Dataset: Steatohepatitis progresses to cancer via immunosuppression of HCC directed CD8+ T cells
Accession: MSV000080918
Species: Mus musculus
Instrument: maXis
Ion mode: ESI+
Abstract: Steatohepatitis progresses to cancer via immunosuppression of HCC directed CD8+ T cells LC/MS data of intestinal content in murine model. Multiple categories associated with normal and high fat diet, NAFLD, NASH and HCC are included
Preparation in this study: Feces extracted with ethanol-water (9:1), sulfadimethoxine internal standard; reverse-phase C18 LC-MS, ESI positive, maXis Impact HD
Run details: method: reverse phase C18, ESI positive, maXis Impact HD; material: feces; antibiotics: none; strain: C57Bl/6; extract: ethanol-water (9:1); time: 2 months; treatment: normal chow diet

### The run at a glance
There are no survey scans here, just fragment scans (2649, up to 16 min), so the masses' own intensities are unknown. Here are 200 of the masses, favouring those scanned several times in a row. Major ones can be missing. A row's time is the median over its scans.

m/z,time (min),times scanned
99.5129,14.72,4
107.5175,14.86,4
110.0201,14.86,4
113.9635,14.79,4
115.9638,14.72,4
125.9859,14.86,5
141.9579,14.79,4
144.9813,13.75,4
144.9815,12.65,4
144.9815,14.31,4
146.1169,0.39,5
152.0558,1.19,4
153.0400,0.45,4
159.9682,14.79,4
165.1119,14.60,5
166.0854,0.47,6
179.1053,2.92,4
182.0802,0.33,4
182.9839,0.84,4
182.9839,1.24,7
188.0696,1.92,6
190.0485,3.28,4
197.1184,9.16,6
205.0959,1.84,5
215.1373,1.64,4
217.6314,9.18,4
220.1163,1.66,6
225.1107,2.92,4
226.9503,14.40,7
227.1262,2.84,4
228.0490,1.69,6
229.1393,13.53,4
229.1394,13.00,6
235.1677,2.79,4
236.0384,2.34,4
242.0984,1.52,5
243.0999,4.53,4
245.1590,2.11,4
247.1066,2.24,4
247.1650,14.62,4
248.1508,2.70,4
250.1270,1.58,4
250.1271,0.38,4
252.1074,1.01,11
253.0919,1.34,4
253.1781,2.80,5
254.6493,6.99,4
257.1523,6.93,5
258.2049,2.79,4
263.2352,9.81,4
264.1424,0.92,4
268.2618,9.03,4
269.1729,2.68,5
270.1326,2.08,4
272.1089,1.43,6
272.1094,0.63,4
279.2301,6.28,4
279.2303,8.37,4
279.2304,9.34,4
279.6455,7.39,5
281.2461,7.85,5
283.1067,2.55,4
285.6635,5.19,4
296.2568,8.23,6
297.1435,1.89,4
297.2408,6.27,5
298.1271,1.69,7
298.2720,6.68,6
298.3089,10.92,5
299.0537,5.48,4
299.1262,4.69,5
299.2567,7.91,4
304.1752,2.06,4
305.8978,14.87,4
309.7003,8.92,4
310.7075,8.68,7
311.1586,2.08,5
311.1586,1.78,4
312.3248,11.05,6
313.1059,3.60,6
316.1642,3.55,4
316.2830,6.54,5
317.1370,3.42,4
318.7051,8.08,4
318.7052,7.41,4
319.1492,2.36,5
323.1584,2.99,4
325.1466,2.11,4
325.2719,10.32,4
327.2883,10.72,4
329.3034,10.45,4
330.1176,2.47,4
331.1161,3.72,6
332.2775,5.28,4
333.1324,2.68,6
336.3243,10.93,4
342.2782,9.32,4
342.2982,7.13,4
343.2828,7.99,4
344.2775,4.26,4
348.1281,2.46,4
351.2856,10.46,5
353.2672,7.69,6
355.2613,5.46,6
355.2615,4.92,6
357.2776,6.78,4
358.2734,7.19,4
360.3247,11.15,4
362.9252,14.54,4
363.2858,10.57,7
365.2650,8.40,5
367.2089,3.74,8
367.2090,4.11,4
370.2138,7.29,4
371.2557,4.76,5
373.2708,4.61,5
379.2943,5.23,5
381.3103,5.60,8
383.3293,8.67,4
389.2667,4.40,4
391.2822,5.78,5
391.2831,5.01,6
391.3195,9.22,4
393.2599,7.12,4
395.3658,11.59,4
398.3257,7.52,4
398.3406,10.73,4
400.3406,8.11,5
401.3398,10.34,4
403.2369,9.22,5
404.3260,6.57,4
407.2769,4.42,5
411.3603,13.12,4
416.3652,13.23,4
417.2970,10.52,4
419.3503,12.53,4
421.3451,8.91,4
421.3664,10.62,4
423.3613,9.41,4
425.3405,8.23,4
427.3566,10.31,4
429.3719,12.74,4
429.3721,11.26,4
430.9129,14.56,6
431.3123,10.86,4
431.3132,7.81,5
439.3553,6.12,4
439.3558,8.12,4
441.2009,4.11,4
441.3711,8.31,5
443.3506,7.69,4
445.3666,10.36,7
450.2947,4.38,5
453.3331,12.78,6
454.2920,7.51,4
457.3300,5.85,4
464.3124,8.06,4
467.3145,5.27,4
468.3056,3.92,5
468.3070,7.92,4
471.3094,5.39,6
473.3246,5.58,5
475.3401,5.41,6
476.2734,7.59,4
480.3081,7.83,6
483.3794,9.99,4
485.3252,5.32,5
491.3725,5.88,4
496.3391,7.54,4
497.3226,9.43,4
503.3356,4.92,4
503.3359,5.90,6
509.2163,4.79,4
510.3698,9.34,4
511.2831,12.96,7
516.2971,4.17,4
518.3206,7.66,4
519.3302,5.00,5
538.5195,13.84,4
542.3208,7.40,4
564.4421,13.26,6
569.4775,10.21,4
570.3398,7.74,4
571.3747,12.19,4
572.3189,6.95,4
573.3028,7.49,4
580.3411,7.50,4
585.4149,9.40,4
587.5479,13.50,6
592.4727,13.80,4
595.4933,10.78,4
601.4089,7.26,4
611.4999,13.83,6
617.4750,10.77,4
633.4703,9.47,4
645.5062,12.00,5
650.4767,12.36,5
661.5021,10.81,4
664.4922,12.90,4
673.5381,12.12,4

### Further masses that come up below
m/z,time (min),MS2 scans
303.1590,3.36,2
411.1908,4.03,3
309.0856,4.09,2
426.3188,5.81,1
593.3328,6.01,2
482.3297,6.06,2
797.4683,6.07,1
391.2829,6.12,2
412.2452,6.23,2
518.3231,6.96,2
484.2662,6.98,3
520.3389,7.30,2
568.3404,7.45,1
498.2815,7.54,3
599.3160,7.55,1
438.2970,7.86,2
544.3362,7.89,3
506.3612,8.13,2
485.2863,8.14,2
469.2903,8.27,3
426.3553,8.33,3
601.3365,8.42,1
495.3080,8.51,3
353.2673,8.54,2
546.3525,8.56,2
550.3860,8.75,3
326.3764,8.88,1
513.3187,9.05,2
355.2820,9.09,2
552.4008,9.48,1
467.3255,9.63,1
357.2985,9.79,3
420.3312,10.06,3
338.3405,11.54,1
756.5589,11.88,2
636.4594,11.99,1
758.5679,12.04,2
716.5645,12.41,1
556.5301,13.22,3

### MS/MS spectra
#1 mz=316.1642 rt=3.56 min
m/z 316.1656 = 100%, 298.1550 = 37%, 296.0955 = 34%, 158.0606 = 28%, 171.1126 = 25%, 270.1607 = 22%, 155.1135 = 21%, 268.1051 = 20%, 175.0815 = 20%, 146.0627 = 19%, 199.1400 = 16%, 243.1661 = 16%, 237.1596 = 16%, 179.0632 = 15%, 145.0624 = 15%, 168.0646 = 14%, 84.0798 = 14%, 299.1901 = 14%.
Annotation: [M+H]+ of C17H21N3O3; probably CC(C)CC1NC(=O)C2CC3(O)c4ccccc4NC3N2C1=O or a near isomer.

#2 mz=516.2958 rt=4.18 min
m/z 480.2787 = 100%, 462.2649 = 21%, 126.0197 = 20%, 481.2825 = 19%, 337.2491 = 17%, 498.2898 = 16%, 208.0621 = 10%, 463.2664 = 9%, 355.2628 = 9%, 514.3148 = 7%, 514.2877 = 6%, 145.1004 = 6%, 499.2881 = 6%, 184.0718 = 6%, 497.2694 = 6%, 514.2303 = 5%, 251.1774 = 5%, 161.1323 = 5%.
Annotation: [M+H]+ of C26H45NO7S. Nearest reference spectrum taurohyocholic acid, CC(CCC(=O)NCCS(=O)(=O)O)C1CCC2C3C(O)C(O)C4CC(O)CCC4(C)C3CCC12C; the fit is partial, so an isomer is as likely. (Lipids and lipid-like molecules > Steroids and steroid derivatives).
Peak formulas, by exact mass:
- 498.2898 C26H44NO6S+
- 480.2787 C26H42NO5S+
- 462.2649 C26H40NO4S+
- 337.2491 C24H33O+

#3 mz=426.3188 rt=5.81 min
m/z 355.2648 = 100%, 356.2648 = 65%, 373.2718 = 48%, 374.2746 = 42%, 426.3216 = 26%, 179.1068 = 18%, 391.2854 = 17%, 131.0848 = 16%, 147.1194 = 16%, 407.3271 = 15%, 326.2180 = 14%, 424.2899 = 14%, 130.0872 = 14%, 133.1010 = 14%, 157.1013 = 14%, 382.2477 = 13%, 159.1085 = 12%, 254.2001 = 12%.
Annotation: [M+NH4]+ of C24H40O5; a weak lead is cholic acid, CC(CCC(=O)O)C1CCC2C3C(O)CC4CC(O)CCC4(C)C3CC(O)C12C or something close to it.

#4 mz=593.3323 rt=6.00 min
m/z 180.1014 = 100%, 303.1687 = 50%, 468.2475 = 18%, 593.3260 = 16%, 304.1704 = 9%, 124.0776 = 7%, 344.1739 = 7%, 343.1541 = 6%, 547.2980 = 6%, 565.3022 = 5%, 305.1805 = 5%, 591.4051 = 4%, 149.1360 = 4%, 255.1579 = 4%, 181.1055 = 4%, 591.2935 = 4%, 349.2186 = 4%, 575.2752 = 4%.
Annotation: Tentatively Urobilinogen, CCC1=C(C)C(Cc2[nH]c(Cc3[nH]c(CC4NC(=O)C(C)=C4CC)c(C)c3CCC(=O)O)c(CCC(=O)O)c2C)NC1=O (C33H44N4O6, [M+H]+). Likely class: Tetrapyrroles and derivatives.
Peak formulas, by exact mass:
- 593.3260 C33H45N4O6+ (precursor)
- 565.3022 C31H41N4O6+
- 344.1739 C22H22N3O+
- 305.1805 C12H25N4O5+
- 303.1687 C17H23N2O3+
- 180.1014 C10H14NO2+
Possible structures for C33H44N4O6 [M+H]+ (probability):
- Urobilinogen, CCC1=C(C)C(Cc2[nH]c(Cc3[nH]c(CC4NC(=O)C(C)=C4CC)c(C)c3CCC(=O)O)c(CCC(=O)O)c2C)NC1=O: 0.60
- CCC1=C(C)C(Cc2[nH]c(Cc3[nH]c(CC4NC(=O)C(CC)=C4C)c(C)c3CCC(=O)O)c(CCC(=O)O)c2C)NC1=O: 0.06
- other: 0.34

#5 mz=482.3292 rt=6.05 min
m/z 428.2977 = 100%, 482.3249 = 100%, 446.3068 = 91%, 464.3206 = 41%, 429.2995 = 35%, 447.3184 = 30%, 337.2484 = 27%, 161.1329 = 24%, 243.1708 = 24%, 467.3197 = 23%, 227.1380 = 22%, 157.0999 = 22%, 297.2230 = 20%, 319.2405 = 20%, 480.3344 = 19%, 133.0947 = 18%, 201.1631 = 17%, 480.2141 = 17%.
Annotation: [M+H]+ of C27H47NO4S; a weak lead is CSCCNC(=O)CCC(C)C1CCC2C3C(O)CC4CC(O)CCC4(C)C3CC(O)C12C or something close to it. Likely class: Steroids and steroid derivatives. This scan alone may not settle the call.
Peak formulas, by exact mass:
- 482.3249 C27H48NO4S+ (precursor)
- 464.3206 C27H46NO3S+
- 446.3068 C27H44NO2S+
- 428.2977 C27H42NOS+
- 337.2484 C24H33O+
- 319.2405 C24H31+
- 297.2230 C18H33OS+
- 243.1708 C17H23O+
- 201.1631 C15H21+
- 161.1329 C12H17+
- 157.0999 C12H13+
Possible structures for C27H47NO4S [M+H]+ (probability):
- CSCCNC(=O)CCC(C)C1CCC2C3C(O)CC4CC(O)CCC4(C)C3CC(O)C12C: 0.33
- CSCCNC(=O)CCC(C)C1CCC2C3C(O)C(O)C4CC(O)CCC4(C)C3CCC12C: 0.10
- other: 0.57

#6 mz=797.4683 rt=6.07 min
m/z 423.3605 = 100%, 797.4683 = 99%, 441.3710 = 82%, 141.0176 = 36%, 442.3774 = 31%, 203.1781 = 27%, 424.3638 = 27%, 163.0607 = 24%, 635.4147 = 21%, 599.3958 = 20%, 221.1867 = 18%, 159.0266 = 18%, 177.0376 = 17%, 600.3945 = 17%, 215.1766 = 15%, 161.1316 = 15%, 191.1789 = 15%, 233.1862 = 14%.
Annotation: [M+H]+ of C42H68O14; a weak lead is Soyasaponin III, CC1(C)CC(O)C2(C)CCC3(C)C(=CCC4C5(C)CCC(OC6OC(C(=O)O)C(O)C(O)C6OC6OC(CO)C(O)C(O)C6O)C(C)(CO)C5CCC43C)C2C1 or something close to it. Likely class: Prenol lipids.
Peak formulas, by exact mass:
- 797.4683 C42H69O14+ (precursor)
- 635.4147 C36H59O9+
- 441.3710 C30H49O2+
- 423.3605 C30H47O+
- 221.1867 C15H25O+
- 215.1766 C16H23+
- 203.1781 C15H23+
- 191.1789 C14H23+
- 177.0376 C6H9O6+
- 163.0607 C6H11O5+
- 161.1316 C12H17+
- 159.0266 C6H7O5+
- 141.0176 C6H5O4+

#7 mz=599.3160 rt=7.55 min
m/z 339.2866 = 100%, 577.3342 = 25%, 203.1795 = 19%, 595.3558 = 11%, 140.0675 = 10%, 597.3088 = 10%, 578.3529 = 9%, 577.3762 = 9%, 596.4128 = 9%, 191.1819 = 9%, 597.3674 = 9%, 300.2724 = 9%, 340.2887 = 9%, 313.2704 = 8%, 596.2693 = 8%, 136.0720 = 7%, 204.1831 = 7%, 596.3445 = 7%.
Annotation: Tentatively the lipid LPI 18:1 (C27H51O12P, [M+H]+).
Peak formulas, by exact mass:
- 339.2866 C21H39O3+
- 313.2704 C19H37O3+
- 203.1795 C15H23+

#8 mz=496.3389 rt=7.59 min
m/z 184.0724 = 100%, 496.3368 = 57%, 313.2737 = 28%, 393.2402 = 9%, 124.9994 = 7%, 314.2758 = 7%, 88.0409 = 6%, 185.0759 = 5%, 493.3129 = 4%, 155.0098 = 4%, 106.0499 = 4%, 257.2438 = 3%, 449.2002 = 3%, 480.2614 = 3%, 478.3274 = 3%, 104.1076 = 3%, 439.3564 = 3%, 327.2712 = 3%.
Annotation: lysophosphatidylcholine; LPC 16:0; C24H50NO7P; [M+H]+. Branching and the place of the chain on the backbone are not determined.
Peak formulas, by exact mass:
- 496.3368 C24H51NO7P+ (precursor)
- 393.2402 C19H38O6P+
- 313.2737 C19H37O3+
- 184.0724 C5H15NO4P+
- 155.0098 C3H8O5P+
- 124.9994 C2H6O4P+

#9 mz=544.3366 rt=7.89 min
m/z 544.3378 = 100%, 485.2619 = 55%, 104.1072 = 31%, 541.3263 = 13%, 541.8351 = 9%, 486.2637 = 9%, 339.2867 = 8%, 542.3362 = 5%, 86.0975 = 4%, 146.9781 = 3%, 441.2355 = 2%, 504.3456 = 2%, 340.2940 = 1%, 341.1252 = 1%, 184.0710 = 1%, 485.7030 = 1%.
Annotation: Tentative: LPC 18:1 (C26H52NO7P, [M+Na]+). Class: lysophosphatidylcholine.
Peak formulas, by exact mass:
- 544.3378 C26H52NNaO7P+ (precursor)
- 485.2619 C23H43NaO7P+
- 441.2355 C21H39NaO6P+
- 104.1072 C5H14NO+
- 86.0975 C5H12N+

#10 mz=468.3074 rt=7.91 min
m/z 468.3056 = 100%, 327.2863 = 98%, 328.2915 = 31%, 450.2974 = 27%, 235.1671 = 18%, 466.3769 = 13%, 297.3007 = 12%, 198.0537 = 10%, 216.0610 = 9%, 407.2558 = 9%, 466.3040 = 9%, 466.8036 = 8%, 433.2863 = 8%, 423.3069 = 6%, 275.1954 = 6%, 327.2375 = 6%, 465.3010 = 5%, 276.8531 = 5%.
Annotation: [M+H]+ of LPE 17:0, C22H46NO7P (rule-based lipid annotation). Branching and the place of the chain on the backbone are not determined.
Peak formulas, by exact mass:
- 468.3056 C22H47NO7P+ (precursor)
- 450.2974 C22H45NO6P+
- 407.2558 C20H40O6P+
- 327.2863 C20H39O3+
- 235.1671 C15H23O2+
- 216.0610 C5H15NO6P+

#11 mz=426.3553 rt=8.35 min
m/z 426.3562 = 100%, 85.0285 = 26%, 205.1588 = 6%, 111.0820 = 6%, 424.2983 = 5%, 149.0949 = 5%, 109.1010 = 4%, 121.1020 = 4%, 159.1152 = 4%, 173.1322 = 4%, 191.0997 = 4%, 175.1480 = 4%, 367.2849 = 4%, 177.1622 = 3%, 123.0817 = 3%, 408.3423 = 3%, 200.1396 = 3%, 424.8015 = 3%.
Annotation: acylcarnitine; CAR 18:1; C25H47NO4; [M+H]+. The chain is known only by its carbons and double bonds.
Peak formulas, by exact mass:
- 426.3562 C25H48NO4+ (precursor)
- 408.3423 C25H46NO3+
- 367.2849 C22H39O4+
- 205.1588 C14H21O+
- 177.1622 C13H21+
- 175.1480 C13H19+
- 173.1322 C13H17+
- 159.1152 C12H15+
- 149.0949 C10H13O+
- 121.1020 C9H13+
- 109.1010 C8H13+
- 85.0285 C4H5O2+

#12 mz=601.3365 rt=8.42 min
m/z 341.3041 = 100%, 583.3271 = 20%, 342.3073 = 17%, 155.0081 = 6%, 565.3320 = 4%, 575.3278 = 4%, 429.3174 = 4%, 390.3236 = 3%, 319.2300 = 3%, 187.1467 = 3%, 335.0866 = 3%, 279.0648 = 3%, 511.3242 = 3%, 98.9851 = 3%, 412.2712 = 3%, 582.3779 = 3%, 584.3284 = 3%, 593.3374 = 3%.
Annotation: Likely the lipid LPI 18:0 (C27H53O12P, [M+H]+).
Peak formulas, by exact mass:
- 341.3041 C21H41O3+
- 155.0081 C3H8O5P+

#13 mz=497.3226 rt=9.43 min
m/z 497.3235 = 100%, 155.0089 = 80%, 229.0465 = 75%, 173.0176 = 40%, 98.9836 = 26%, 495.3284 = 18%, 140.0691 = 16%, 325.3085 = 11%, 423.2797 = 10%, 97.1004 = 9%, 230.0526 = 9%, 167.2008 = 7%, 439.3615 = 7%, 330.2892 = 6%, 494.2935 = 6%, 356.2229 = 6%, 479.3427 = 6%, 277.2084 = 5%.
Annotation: Likely the lipid LPG O-18:1 (C24H49O8P, [M+H]+).
Peak formulas, by exact mass:
- 497.3235 C24H50O8P+ (precursor)
- 325.3085 C21H41O2+
- 155.0089 C3H8O5P+
- 98.9836 H4O4P+
- 97.1004 C7H13+

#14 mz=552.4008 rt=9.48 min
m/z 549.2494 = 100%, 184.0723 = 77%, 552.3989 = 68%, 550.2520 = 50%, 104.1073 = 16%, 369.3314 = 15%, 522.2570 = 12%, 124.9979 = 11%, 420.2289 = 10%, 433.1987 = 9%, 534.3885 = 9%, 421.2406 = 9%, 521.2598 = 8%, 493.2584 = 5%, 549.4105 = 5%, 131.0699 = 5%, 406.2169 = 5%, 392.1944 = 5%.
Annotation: Lipid: LPC 20:0 (C28H58NO7P, [M+H]+). Branching and the place of the chain on the backbone are not determined.
Peak formulas, by exact mass:
- 552.3989 C28H59NO7P+ (precursor)
- 534.3885 C28H57NO6P+
- 369.3314 C23H45O3+
- 184.0723 C5H15NO4P+
- 131.0699 C6H11O3+
- 124.9979 C2H6O4P+
- 104.1073 C5H14NO+

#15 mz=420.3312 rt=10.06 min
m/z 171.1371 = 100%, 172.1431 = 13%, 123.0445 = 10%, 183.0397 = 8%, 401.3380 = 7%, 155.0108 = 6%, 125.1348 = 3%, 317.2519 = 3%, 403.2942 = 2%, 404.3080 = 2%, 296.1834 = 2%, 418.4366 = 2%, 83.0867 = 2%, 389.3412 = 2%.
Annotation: [M+NH4]+ of C22H42O6; a weak lead is Triethylene glycol bis(2-ethylhexanoate), CCCCC(CC)C(=O)OCCOCCOCCOC(=O)C(CC)CCCC or something close to it. This scan alone may not settle the call.
Peak formulas, by exact mass:
- 171.1371 C10H19O2+
- 123.0445 C7H7O2+
Possible structures for C22H42O6 [M+NH4]+ (probability):
- Triethylene glycol bis(2-ethylhexanoate), CCCCC(CC)C(=O)OCCOCCOCCOC(=O)C(CC)CCCC: 0.33
- other: 0.67

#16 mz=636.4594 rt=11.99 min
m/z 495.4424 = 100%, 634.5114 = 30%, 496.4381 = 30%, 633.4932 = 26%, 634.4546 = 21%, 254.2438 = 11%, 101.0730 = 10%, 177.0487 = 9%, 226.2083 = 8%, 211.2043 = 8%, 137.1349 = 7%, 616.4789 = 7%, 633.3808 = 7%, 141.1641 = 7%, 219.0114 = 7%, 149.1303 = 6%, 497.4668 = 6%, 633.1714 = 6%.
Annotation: Fragments are those of a phosphatidylethanolamine. Mass fits PE 28:0, C33H66NO8P, as [M+H]+. Sum composition; the individual chains are not resolved.
Peak formulas, by exact mass:
- 495.4424 C31H59O4+
- 211.2043 C14H27O+
- 149.1303 C11H17+
- 141.1641 C10H21+

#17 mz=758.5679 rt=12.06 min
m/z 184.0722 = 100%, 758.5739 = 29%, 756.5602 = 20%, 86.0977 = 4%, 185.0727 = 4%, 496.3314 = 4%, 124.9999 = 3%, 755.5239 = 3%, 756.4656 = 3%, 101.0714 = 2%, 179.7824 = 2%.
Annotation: [M+H]+ of PC 34:2, C42H80NO8P (rule-based lipid annotation).
Peak formulas, by exact mass:
- 758.5739 C42H81NO8P+ (precursor)
- 184.0722 C5H15NO4P+

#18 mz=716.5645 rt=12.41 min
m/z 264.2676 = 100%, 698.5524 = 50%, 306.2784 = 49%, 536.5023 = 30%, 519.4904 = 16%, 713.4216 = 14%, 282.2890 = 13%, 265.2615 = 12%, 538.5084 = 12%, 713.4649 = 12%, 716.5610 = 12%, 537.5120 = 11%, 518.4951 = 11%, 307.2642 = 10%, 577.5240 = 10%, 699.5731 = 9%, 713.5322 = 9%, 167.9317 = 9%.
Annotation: Likely the lipid HexCer 34:1;O3 (C40H77NO9, [M+H]+).
Peak formulas, by exact mass:
- 716.5610 C40H78NO9+ (precursor)
- 698.5524 C40H76NO8+
- 536.5023 C34H66NO3+
- 519.4904 C38H63+
- 518.4951 C34H64NO2+
- 307.2642 C20H35O2+
- 306.2784 C20H36NO+
- 264.2676 C18H34N+

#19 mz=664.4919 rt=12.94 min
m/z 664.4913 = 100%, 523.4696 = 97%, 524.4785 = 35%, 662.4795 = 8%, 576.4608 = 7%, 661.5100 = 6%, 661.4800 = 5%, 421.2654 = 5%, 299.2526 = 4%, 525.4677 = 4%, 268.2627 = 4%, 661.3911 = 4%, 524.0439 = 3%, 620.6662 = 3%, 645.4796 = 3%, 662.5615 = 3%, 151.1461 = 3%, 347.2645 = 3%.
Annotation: PE 30:0, C35H70NO8P, [M+H]+; phosphatidylethanolamine by its class-specific fragments.
Peak formulas, by exact mass:
- 664.4913 C35H71NO8P+ (precursor)
- 576.4608 C35H62NO5+
- 523.4696 C33H63O4+

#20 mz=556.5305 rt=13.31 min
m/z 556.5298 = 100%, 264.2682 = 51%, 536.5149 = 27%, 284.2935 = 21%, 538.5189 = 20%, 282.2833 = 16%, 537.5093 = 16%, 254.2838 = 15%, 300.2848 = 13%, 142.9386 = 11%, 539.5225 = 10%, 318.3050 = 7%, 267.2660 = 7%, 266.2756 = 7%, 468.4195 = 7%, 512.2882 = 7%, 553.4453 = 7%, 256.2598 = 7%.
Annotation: Tentatively the lipid Cer 34:0;O3 (C34H69NO4, [M+H]+).
Peak formulas, by exact mass:
- 556.5298 C34H70NO4+ (precursor)
- 538.5189 C34H68NO3+
- 284.2935 C18H38NO+
- 267.2660 C18H35O+
- 264.2682 C18H34N+
- 256.2598 C16H34NO+
- 254.2838 C17H36N+

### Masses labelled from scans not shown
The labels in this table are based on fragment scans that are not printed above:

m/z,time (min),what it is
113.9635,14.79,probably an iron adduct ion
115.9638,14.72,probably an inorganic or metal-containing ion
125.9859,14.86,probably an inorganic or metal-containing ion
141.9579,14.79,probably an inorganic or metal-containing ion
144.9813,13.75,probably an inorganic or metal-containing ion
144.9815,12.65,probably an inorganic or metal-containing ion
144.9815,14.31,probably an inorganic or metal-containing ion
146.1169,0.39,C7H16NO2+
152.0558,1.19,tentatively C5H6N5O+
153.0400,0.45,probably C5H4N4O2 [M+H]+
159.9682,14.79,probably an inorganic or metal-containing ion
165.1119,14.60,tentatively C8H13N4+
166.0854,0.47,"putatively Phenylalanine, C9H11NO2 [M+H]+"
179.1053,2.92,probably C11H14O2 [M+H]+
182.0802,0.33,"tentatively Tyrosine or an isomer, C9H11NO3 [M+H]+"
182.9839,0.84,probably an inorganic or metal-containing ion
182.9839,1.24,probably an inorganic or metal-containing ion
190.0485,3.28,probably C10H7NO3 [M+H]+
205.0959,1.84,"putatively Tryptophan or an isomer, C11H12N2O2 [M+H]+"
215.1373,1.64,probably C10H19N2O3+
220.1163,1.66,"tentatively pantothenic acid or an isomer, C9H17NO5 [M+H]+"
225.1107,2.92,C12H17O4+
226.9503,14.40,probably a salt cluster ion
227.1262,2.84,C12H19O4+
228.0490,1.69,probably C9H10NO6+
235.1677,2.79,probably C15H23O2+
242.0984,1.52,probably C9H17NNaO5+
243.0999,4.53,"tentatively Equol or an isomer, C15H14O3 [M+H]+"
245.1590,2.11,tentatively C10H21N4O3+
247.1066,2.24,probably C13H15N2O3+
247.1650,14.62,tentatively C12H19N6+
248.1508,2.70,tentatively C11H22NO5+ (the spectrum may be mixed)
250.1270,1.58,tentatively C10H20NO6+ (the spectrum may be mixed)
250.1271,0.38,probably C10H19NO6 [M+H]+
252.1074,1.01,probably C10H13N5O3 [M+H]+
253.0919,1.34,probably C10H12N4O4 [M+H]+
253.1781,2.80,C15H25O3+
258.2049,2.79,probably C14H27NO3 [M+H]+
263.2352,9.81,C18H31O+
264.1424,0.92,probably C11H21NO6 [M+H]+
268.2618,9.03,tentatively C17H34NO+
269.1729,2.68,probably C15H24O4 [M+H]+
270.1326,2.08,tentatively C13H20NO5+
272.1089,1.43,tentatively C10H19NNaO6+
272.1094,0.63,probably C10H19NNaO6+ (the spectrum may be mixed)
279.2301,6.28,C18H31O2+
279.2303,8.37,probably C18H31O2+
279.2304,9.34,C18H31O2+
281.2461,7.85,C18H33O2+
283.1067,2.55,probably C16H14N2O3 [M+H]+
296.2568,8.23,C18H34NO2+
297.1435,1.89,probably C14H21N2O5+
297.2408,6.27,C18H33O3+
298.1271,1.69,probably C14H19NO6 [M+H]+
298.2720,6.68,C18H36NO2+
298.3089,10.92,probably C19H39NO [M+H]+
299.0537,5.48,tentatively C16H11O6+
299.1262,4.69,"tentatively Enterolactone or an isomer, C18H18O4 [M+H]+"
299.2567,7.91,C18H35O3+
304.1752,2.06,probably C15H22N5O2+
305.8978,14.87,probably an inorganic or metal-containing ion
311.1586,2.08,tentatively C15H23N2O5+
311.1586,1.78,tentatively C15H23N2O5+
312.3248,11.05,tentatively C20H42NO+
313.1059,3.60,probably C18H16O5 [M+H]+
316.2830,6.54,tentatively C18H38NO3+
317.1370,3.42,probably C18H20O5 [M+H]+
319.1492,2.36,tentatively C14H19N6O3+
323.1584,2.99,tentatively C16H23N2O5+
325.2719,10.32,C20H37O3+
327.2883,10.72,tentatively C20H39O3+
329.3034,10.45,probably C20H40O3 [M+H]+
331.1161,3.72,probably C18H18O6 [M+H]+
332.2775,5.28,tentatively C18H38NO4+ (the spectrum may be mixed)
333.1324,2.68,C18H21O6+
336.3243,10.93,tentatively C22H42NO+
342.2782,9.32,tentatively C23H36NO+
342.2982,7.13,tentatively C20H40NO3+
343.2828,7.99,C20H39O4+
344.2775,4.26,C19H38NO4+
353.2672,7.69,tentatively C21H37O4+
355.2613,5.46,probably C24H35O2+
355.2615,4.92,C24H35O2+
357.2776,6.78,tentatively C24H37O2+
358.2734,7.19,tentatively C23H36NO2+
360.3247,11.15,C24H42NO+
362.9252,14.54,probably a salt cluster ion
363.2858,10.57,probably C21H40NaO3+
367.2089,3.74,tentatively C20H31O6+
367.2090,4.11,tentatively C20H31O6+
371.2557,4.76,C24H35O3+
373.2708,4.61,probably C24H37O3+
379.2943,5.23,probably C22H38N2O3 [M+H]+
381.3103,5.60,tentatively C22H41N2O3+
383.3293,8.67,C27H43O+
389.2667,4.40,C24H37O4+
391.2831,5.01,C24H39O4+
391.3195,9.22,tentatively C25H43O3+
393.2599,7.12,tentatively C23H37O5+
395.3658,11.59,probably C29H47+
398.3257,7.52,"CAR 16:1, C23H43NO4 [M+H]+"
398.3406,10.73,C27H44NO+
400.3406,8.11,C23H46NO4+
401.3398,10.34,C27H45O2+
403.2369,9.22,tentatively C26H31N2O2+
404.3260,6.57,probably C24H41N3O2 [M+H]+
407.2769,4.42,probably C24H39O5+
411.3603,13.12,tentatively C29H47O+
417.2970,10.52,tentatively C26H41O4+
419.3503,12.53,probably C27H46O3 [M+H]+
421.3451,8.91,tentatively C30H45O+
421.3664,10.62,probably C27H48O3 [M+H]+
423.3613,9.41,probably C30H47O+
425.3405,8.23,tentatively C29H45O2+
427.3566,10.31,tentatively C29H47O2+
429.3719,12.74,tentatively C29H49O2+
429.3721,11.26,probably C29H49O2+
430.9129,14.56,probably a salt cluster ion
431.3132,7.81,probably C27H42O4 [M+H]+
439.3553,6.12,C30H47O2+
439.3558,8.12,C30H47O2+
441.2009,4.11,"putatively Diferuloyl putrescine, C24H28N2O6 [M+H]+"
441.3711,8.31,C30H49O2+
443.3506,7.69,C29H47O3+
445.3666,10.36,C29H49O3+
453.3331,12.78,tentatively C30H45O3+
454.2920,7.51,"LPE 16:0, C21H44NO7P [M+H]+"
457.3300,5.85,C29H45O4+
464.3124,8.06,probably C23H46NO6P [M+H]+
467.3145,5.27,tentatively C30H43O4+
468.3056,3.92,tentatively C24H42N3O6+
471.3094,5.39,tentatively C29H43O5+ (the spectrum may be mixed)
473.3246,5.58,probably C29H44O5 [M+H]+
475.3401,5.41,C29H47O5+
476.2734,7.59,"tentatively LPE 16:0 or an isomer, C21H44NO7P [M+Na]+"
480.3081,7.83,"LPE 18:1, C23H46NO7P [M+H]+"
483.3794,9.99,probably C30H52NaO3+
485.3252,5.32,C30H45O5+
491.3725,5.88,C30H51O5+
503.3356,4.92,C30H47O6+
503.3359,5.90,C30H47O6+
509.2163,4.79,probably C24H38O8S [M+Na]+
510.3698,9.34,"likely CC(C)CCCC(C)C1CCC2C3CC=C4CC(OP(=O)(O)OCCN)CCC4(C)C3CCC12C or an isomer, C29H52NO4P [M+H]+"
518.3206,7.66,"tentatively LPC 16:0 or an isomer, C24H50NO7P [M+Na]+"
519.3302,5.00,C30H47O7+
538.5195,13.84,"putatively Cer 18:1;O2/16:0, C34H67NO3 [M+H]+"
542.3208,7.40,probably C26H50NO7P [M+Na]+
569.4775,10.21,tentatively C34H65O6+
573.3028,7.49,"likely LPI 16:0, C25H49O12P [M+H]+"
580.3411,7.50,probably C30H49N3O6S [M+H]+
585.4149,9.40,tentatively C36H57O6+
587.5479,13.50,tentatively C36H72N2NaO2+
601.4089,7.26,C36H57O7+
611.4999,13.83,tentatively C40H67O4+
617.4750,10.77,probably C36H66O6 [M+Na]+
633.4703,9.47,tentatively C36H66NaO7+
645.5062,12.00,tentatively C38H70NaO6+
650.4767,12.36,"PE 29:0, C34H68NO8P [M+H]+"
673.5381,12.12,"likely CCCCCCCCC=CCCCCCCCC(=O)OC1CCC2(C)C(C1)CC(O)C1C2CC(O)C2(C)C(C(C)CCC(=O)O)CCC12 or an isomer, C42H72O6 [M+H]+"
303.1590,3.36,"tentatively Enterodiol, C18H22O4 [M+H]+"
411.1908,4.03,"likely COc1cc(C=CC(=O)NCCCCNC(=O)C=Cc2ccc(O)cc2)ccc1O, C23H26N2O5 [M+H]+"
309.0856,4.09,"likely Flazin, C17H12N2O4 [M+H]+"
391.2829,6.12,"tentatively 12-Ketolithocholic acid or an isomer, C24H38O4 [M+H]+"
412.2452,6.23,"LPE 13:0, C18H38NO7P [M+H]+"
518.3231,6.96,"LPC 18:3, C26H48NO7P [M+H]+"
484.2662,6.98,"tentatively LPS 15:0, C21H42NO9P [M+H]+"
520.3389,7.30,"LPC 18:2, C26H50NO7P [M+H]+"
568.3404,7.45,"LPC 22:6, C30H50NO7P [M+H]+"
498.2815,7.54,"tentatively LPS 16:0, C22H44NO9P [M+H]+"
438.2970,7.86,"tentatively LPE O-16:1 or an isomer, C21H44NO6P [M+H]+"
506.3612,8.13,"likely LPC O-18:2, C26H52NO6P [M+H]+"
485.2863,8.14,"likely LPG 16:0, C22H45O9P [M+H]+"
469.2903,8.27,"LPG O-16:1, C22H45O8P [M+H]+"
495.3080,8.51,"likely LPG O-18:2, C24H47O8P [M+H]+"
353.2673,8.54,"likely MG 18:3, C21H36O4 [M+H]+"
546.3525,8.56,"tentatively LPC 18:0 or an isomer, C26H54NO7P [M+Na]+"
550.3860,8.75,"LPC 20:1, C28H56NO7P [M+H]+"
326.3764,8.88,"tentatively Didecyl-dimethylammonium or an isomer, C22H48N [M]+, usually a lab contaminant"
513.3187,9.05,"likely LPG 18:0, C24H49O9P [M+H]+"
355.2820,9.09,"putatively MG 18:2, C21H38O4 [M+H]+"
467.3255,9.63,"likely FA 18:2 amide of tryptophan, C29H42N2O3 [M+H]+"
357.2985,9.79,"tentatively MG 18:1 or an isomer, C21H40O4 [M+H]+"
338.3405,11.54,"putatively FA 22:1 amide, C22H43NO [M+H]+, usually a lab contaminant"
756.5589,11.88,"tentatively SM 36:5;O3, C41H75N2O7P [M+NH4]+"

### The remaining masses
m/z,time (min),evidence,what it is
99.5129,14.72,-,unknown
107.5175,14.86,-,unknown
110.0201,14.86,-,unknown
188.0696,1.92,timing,probably [M+H-NH3]+ of the molecule that gives 205.0959 (putatively Tryptophan or an isomer)
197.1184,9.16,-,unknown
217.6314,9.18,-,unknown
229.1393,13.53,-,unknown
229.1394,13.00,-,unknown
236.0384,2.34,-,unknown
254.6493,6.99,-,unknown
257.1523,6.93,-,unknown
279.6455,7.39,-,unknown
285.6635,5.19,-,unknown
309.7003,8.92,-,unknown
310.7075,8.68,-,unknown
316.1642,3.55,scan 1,"likely CC(C)CC1NC(=O)C2CC3(O)c4ccccc4NC3N2C1=O or an isomer, C17H21N3O3 [M+H]+"
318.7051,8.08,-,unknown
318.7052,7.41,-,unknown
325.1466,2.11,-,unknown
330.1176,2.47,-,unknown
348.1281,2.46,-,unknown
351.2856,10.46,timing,probably [M+Na]+ of the molecule that gives 329.3034 (C20H40O3)
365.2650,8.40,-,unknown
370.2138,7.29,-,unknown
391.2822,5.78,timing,probably [M+H-H2O]+ of the molecule that gives 426.3188 (tentatively cholic acid or an isomer)
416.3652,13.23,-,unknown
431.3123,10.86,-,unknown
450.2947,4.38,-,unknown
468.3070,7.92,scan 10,"LPE 17:0, C22H46NO7P [M+H]+"
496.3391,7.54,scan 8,"LPC 16:0, C24H50NO7P [M+H]+"
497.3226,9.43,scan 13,"likely LPG O-18:1, C24H49O8P [M+H]+"
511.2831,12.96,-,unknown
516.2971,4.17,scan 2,"tentatively taurohyocholic acid or an isomer, C26H45NO7S [M+H]+"
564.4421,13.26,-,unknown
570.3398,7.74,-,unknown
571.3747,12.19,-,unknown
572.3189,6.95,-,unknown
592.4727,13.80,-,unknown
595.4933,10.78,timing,probably [M+H]+ of the molecule that gives 617.4750 (C36H66O6)
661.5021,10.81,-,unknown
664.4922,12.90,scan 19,"PE 30:0, C35H70NO8P [M+H]+"
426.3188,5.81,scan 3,"tentatively cholic acid or an isomer, C24H40O5 [M+NH4]+"
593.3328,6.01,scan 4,"tentatively Urobilinogen, C33H44N4O6 [M+H]+"
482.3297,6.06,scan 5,"tentatively CSCCNC(=O)CCC(C)C1CCC2C3C(O)CC4CC(O)CCC4(C)C3CC(O)C12C or an isomer, C27H47NO4S [M+H]+"
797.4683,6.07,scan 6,"tentatively Soyasaponin III or an isomer, C42H68O14 [M+H]+"
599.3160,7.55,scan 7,"tentatively LPI 18:1, C27H51O12P [M+H]+"
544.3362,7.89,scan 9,"tentatively LPC 18:1 or an isomer, C26H52NO7P [M+Na]+"
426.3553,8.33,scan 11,"CAR 18:1, C25H47NO4 [M+H]+"
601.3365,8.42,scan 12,"likely LPI 18:0, C27H53O12P [M+H]+"
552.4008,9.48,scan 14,"LPC 20:0, C28H58NO7P [M+H]+"
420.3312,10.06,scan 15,"tentatively Triethylene glycol bis(2-ethylhexanoate) or an isomer, C22H42O6 [M+NH4]+, usually a lab contaminant"
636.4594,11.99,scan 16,"PE 28:0, C33H66NO8P [M+H]+"
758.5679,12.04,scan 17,"PC 34:2, C42H80NO8P [M+H]+"
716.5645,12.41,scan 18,"likely HexCer 34:1;O3, C40H77NO9 [M+H]+"
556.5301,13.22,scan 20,"tentatively Cer 34:0;O3, C34H69NO4 [M+H]+"

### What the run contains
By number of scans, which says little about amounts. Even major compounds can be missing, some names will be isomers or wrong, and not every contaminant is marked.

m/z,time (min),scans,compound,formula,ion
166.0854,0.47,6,putatively Phenylalanine,C9H11NO2,[M+H]+
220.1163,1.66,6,tentatively pantothenic acid or an isomer,C9H17NO5,[M+H]+
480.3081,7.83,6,LPE 18:1,C23H46NO7P,[M+H]+
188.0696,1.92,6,putatively Tryptophan or an isomer,C11H12N2O2,probably [M+H-NH3]+
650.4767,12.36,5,PE 29:0,C34H68NO8P,[M+H]+
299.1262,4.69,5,tentatively Enterolactone or an isomer,C18H18O4,[M+H]+
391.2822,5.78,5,tentatively cholic acid or an isomer,C24H40O5,probably [M+H-H2O]+
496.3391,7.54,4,LPC 16:0,C24H50NO7P,[M+H]+
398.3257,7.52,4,CAR 16:1,C23H43NO4,[M+H]+
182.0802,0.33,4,tentatively Tyrosine or an isomer,C9H11NO3,[M+H]+
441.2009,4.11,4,putatively Diferuloyl putrescine,C24H28N2O6,[M+H]+
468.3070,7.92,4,LPE 17:0,C22H46NO7P,[M+H]+
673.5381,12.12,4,likely CCCCCCCCC=CCCCCCCCC(=O)OC1CCC2(C)C(C1)CC(O)C1C2CC(O)C2(C)C(C(C)CCC(=O)O)CCC12 or an isomer,C42H72O6,[M+H]+
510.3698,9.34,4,likely CC(C)CCCC(C)C1CCC2C3CC=C4CC(OP(=O)(O)OCCN)CCC4(C)C3CCC12C or an isomer,C29H52NO4P,[M+H]+
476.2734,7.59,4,tentatively LPE 16:0 or an isomer,C21H44NO7P,[M+Na]+
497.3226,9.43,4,likely LPG O-18:1,C24H49O8P,[M+H]+
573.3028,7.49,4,likely LPI 16:0,C25H49O12P,[M+H]+
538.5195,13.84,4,putatively Cer 18:1;O2/16:0,C34H67NO3,[M+H]+
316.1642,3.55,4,likely CC(C)CC1NC(=O)C2CC3(O)c4ccccc4NC3N2C1=O or an isomer,C17H21N3O3,[M+H]+
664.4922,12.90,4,PE 30:0,C35H70NO8P,[M+H]+
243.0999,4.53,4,tentatively Equol or an isomer,C15H14O3,[M+H]+
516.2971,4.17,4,tentatively taurohyocholic acid or an isomer,C26H45NO7S,[M+H]+
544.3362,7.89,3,tentatively LPC 18:1 or an isomer,C26H52NO7P,[M+Na]+
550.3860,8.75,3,LPC 20:1,C28H56NO7P,[M+H]+
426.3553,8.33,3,CAR 18:1,C25H47NO4,[M+H]+
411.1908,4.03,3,likely COc1cc(C=CC(=O)NCCCCNC(=O)C=Cc2ccc(O)cc2)ccc1O,C23H26N2O5,[M+H]+
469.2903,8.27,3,LPG O-16:1,C22H45O8P,[M+H]+
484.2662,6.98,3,tentatively LPS 15:0,C21H42NO9P,[M+H]+
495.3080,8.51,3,likely LPG O-18:2,C24H47O8P,[M+H]+
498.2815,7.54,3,tentatively LPS 16:0,C22H44NO9P,[M+H]+
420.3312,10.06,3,"tentatively Triethylene glycol bis(2-ethylhexanoate) or an isomer, usually a lab contaminant",C22H42O6,[M+NH4]+
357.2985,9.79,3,tentatively MG 18:1 or an isomer,C21H40O4,[M+H]+
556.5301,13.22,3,tentatively Cer 34:0;O3,C34H69NO4,[M+H]+
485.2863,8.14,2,likely LPG 16:0,C22H45O9P,[M+H]+
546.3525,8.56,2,tentatively LPC 18:0 or an isomer,C26H54NO7P,[M+Na]+
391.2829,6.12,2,tentatively 12-Ketolithocholic acid or an isomer,C24H38O4,[M+H]+
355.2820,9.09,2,putatively MG 18:2,C21H38O4,[M+H]+
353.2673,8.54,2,likely MG 18:3,C21H36O4,[M+H]+
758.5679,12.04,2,PC 34:2,C42H80NO8P,[M+H]+
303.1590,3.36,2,tentatively Enterodiol,C18H22O4,[M+H]+
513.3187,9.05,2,likely LPG 18:0,C24H49O9P,[M+H]+
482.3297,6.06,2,tentatively CSCCNC(=O)CCC(C)C1CCC2C3C(O)CC4CC(O)CCC4(C)C3CC(O)C12C or an isomer,C27H47NO4S,[M+H]+
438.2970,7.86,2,tentatively LPE O-16:1 or an isomer,C21H44NO6P,[M+H]+
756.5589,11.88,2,tentatively SM 36:5;O3,C41H75N2O7P,[M+NH4]+
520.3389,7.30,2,LPC 18:2,C26H50NO7P,[M+H]+
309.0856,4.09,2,likely Flazin,C17H12N2O4,[M+H]+
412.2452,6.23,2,LPE 13:0,C18H38NO7P,[M+H]+
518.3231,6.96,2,LPC 18:3,C26H48NO7P,[M+H]+
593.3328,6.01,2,tentatively Urobilinogen,C33H44N4O6,[M+H]+
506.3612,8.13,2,likely LPC O-18:2,C26H52NO6P,[M+H]+
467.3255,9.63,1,likely FA 18:2 amide of tryptophan,C29H42N2O3,[M+H]+
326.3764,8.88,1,"tentatively Didecyl-dimethylammonium or an isomer, usually a lab contaminant",C22H48N,[M]+
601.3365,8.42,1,likely LPI 18:0,C27H53O12P,[M+H]+
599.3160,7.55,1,tentatively LPI 18:1,C27H51O12P,[M+H]+
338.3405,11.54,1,"putatively FA 22:1 amide, usually a lab contaminant",C22H43NO,[M+H]+
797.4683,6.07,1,tentatively Soyasaponin III or an isomer,C42H68O14,[M+H]+
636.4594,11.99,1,PE 28:0,C33H66NO8P,[M+H]+
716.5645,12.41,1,likely HexCer 34:1;O3,C40H77NO9,[M+H]+
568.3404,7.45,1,LPC 22:6,C30H50NO7P,[M+H]+
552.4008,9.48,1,LPC 20:0,C28H58NO7P,[M+H]+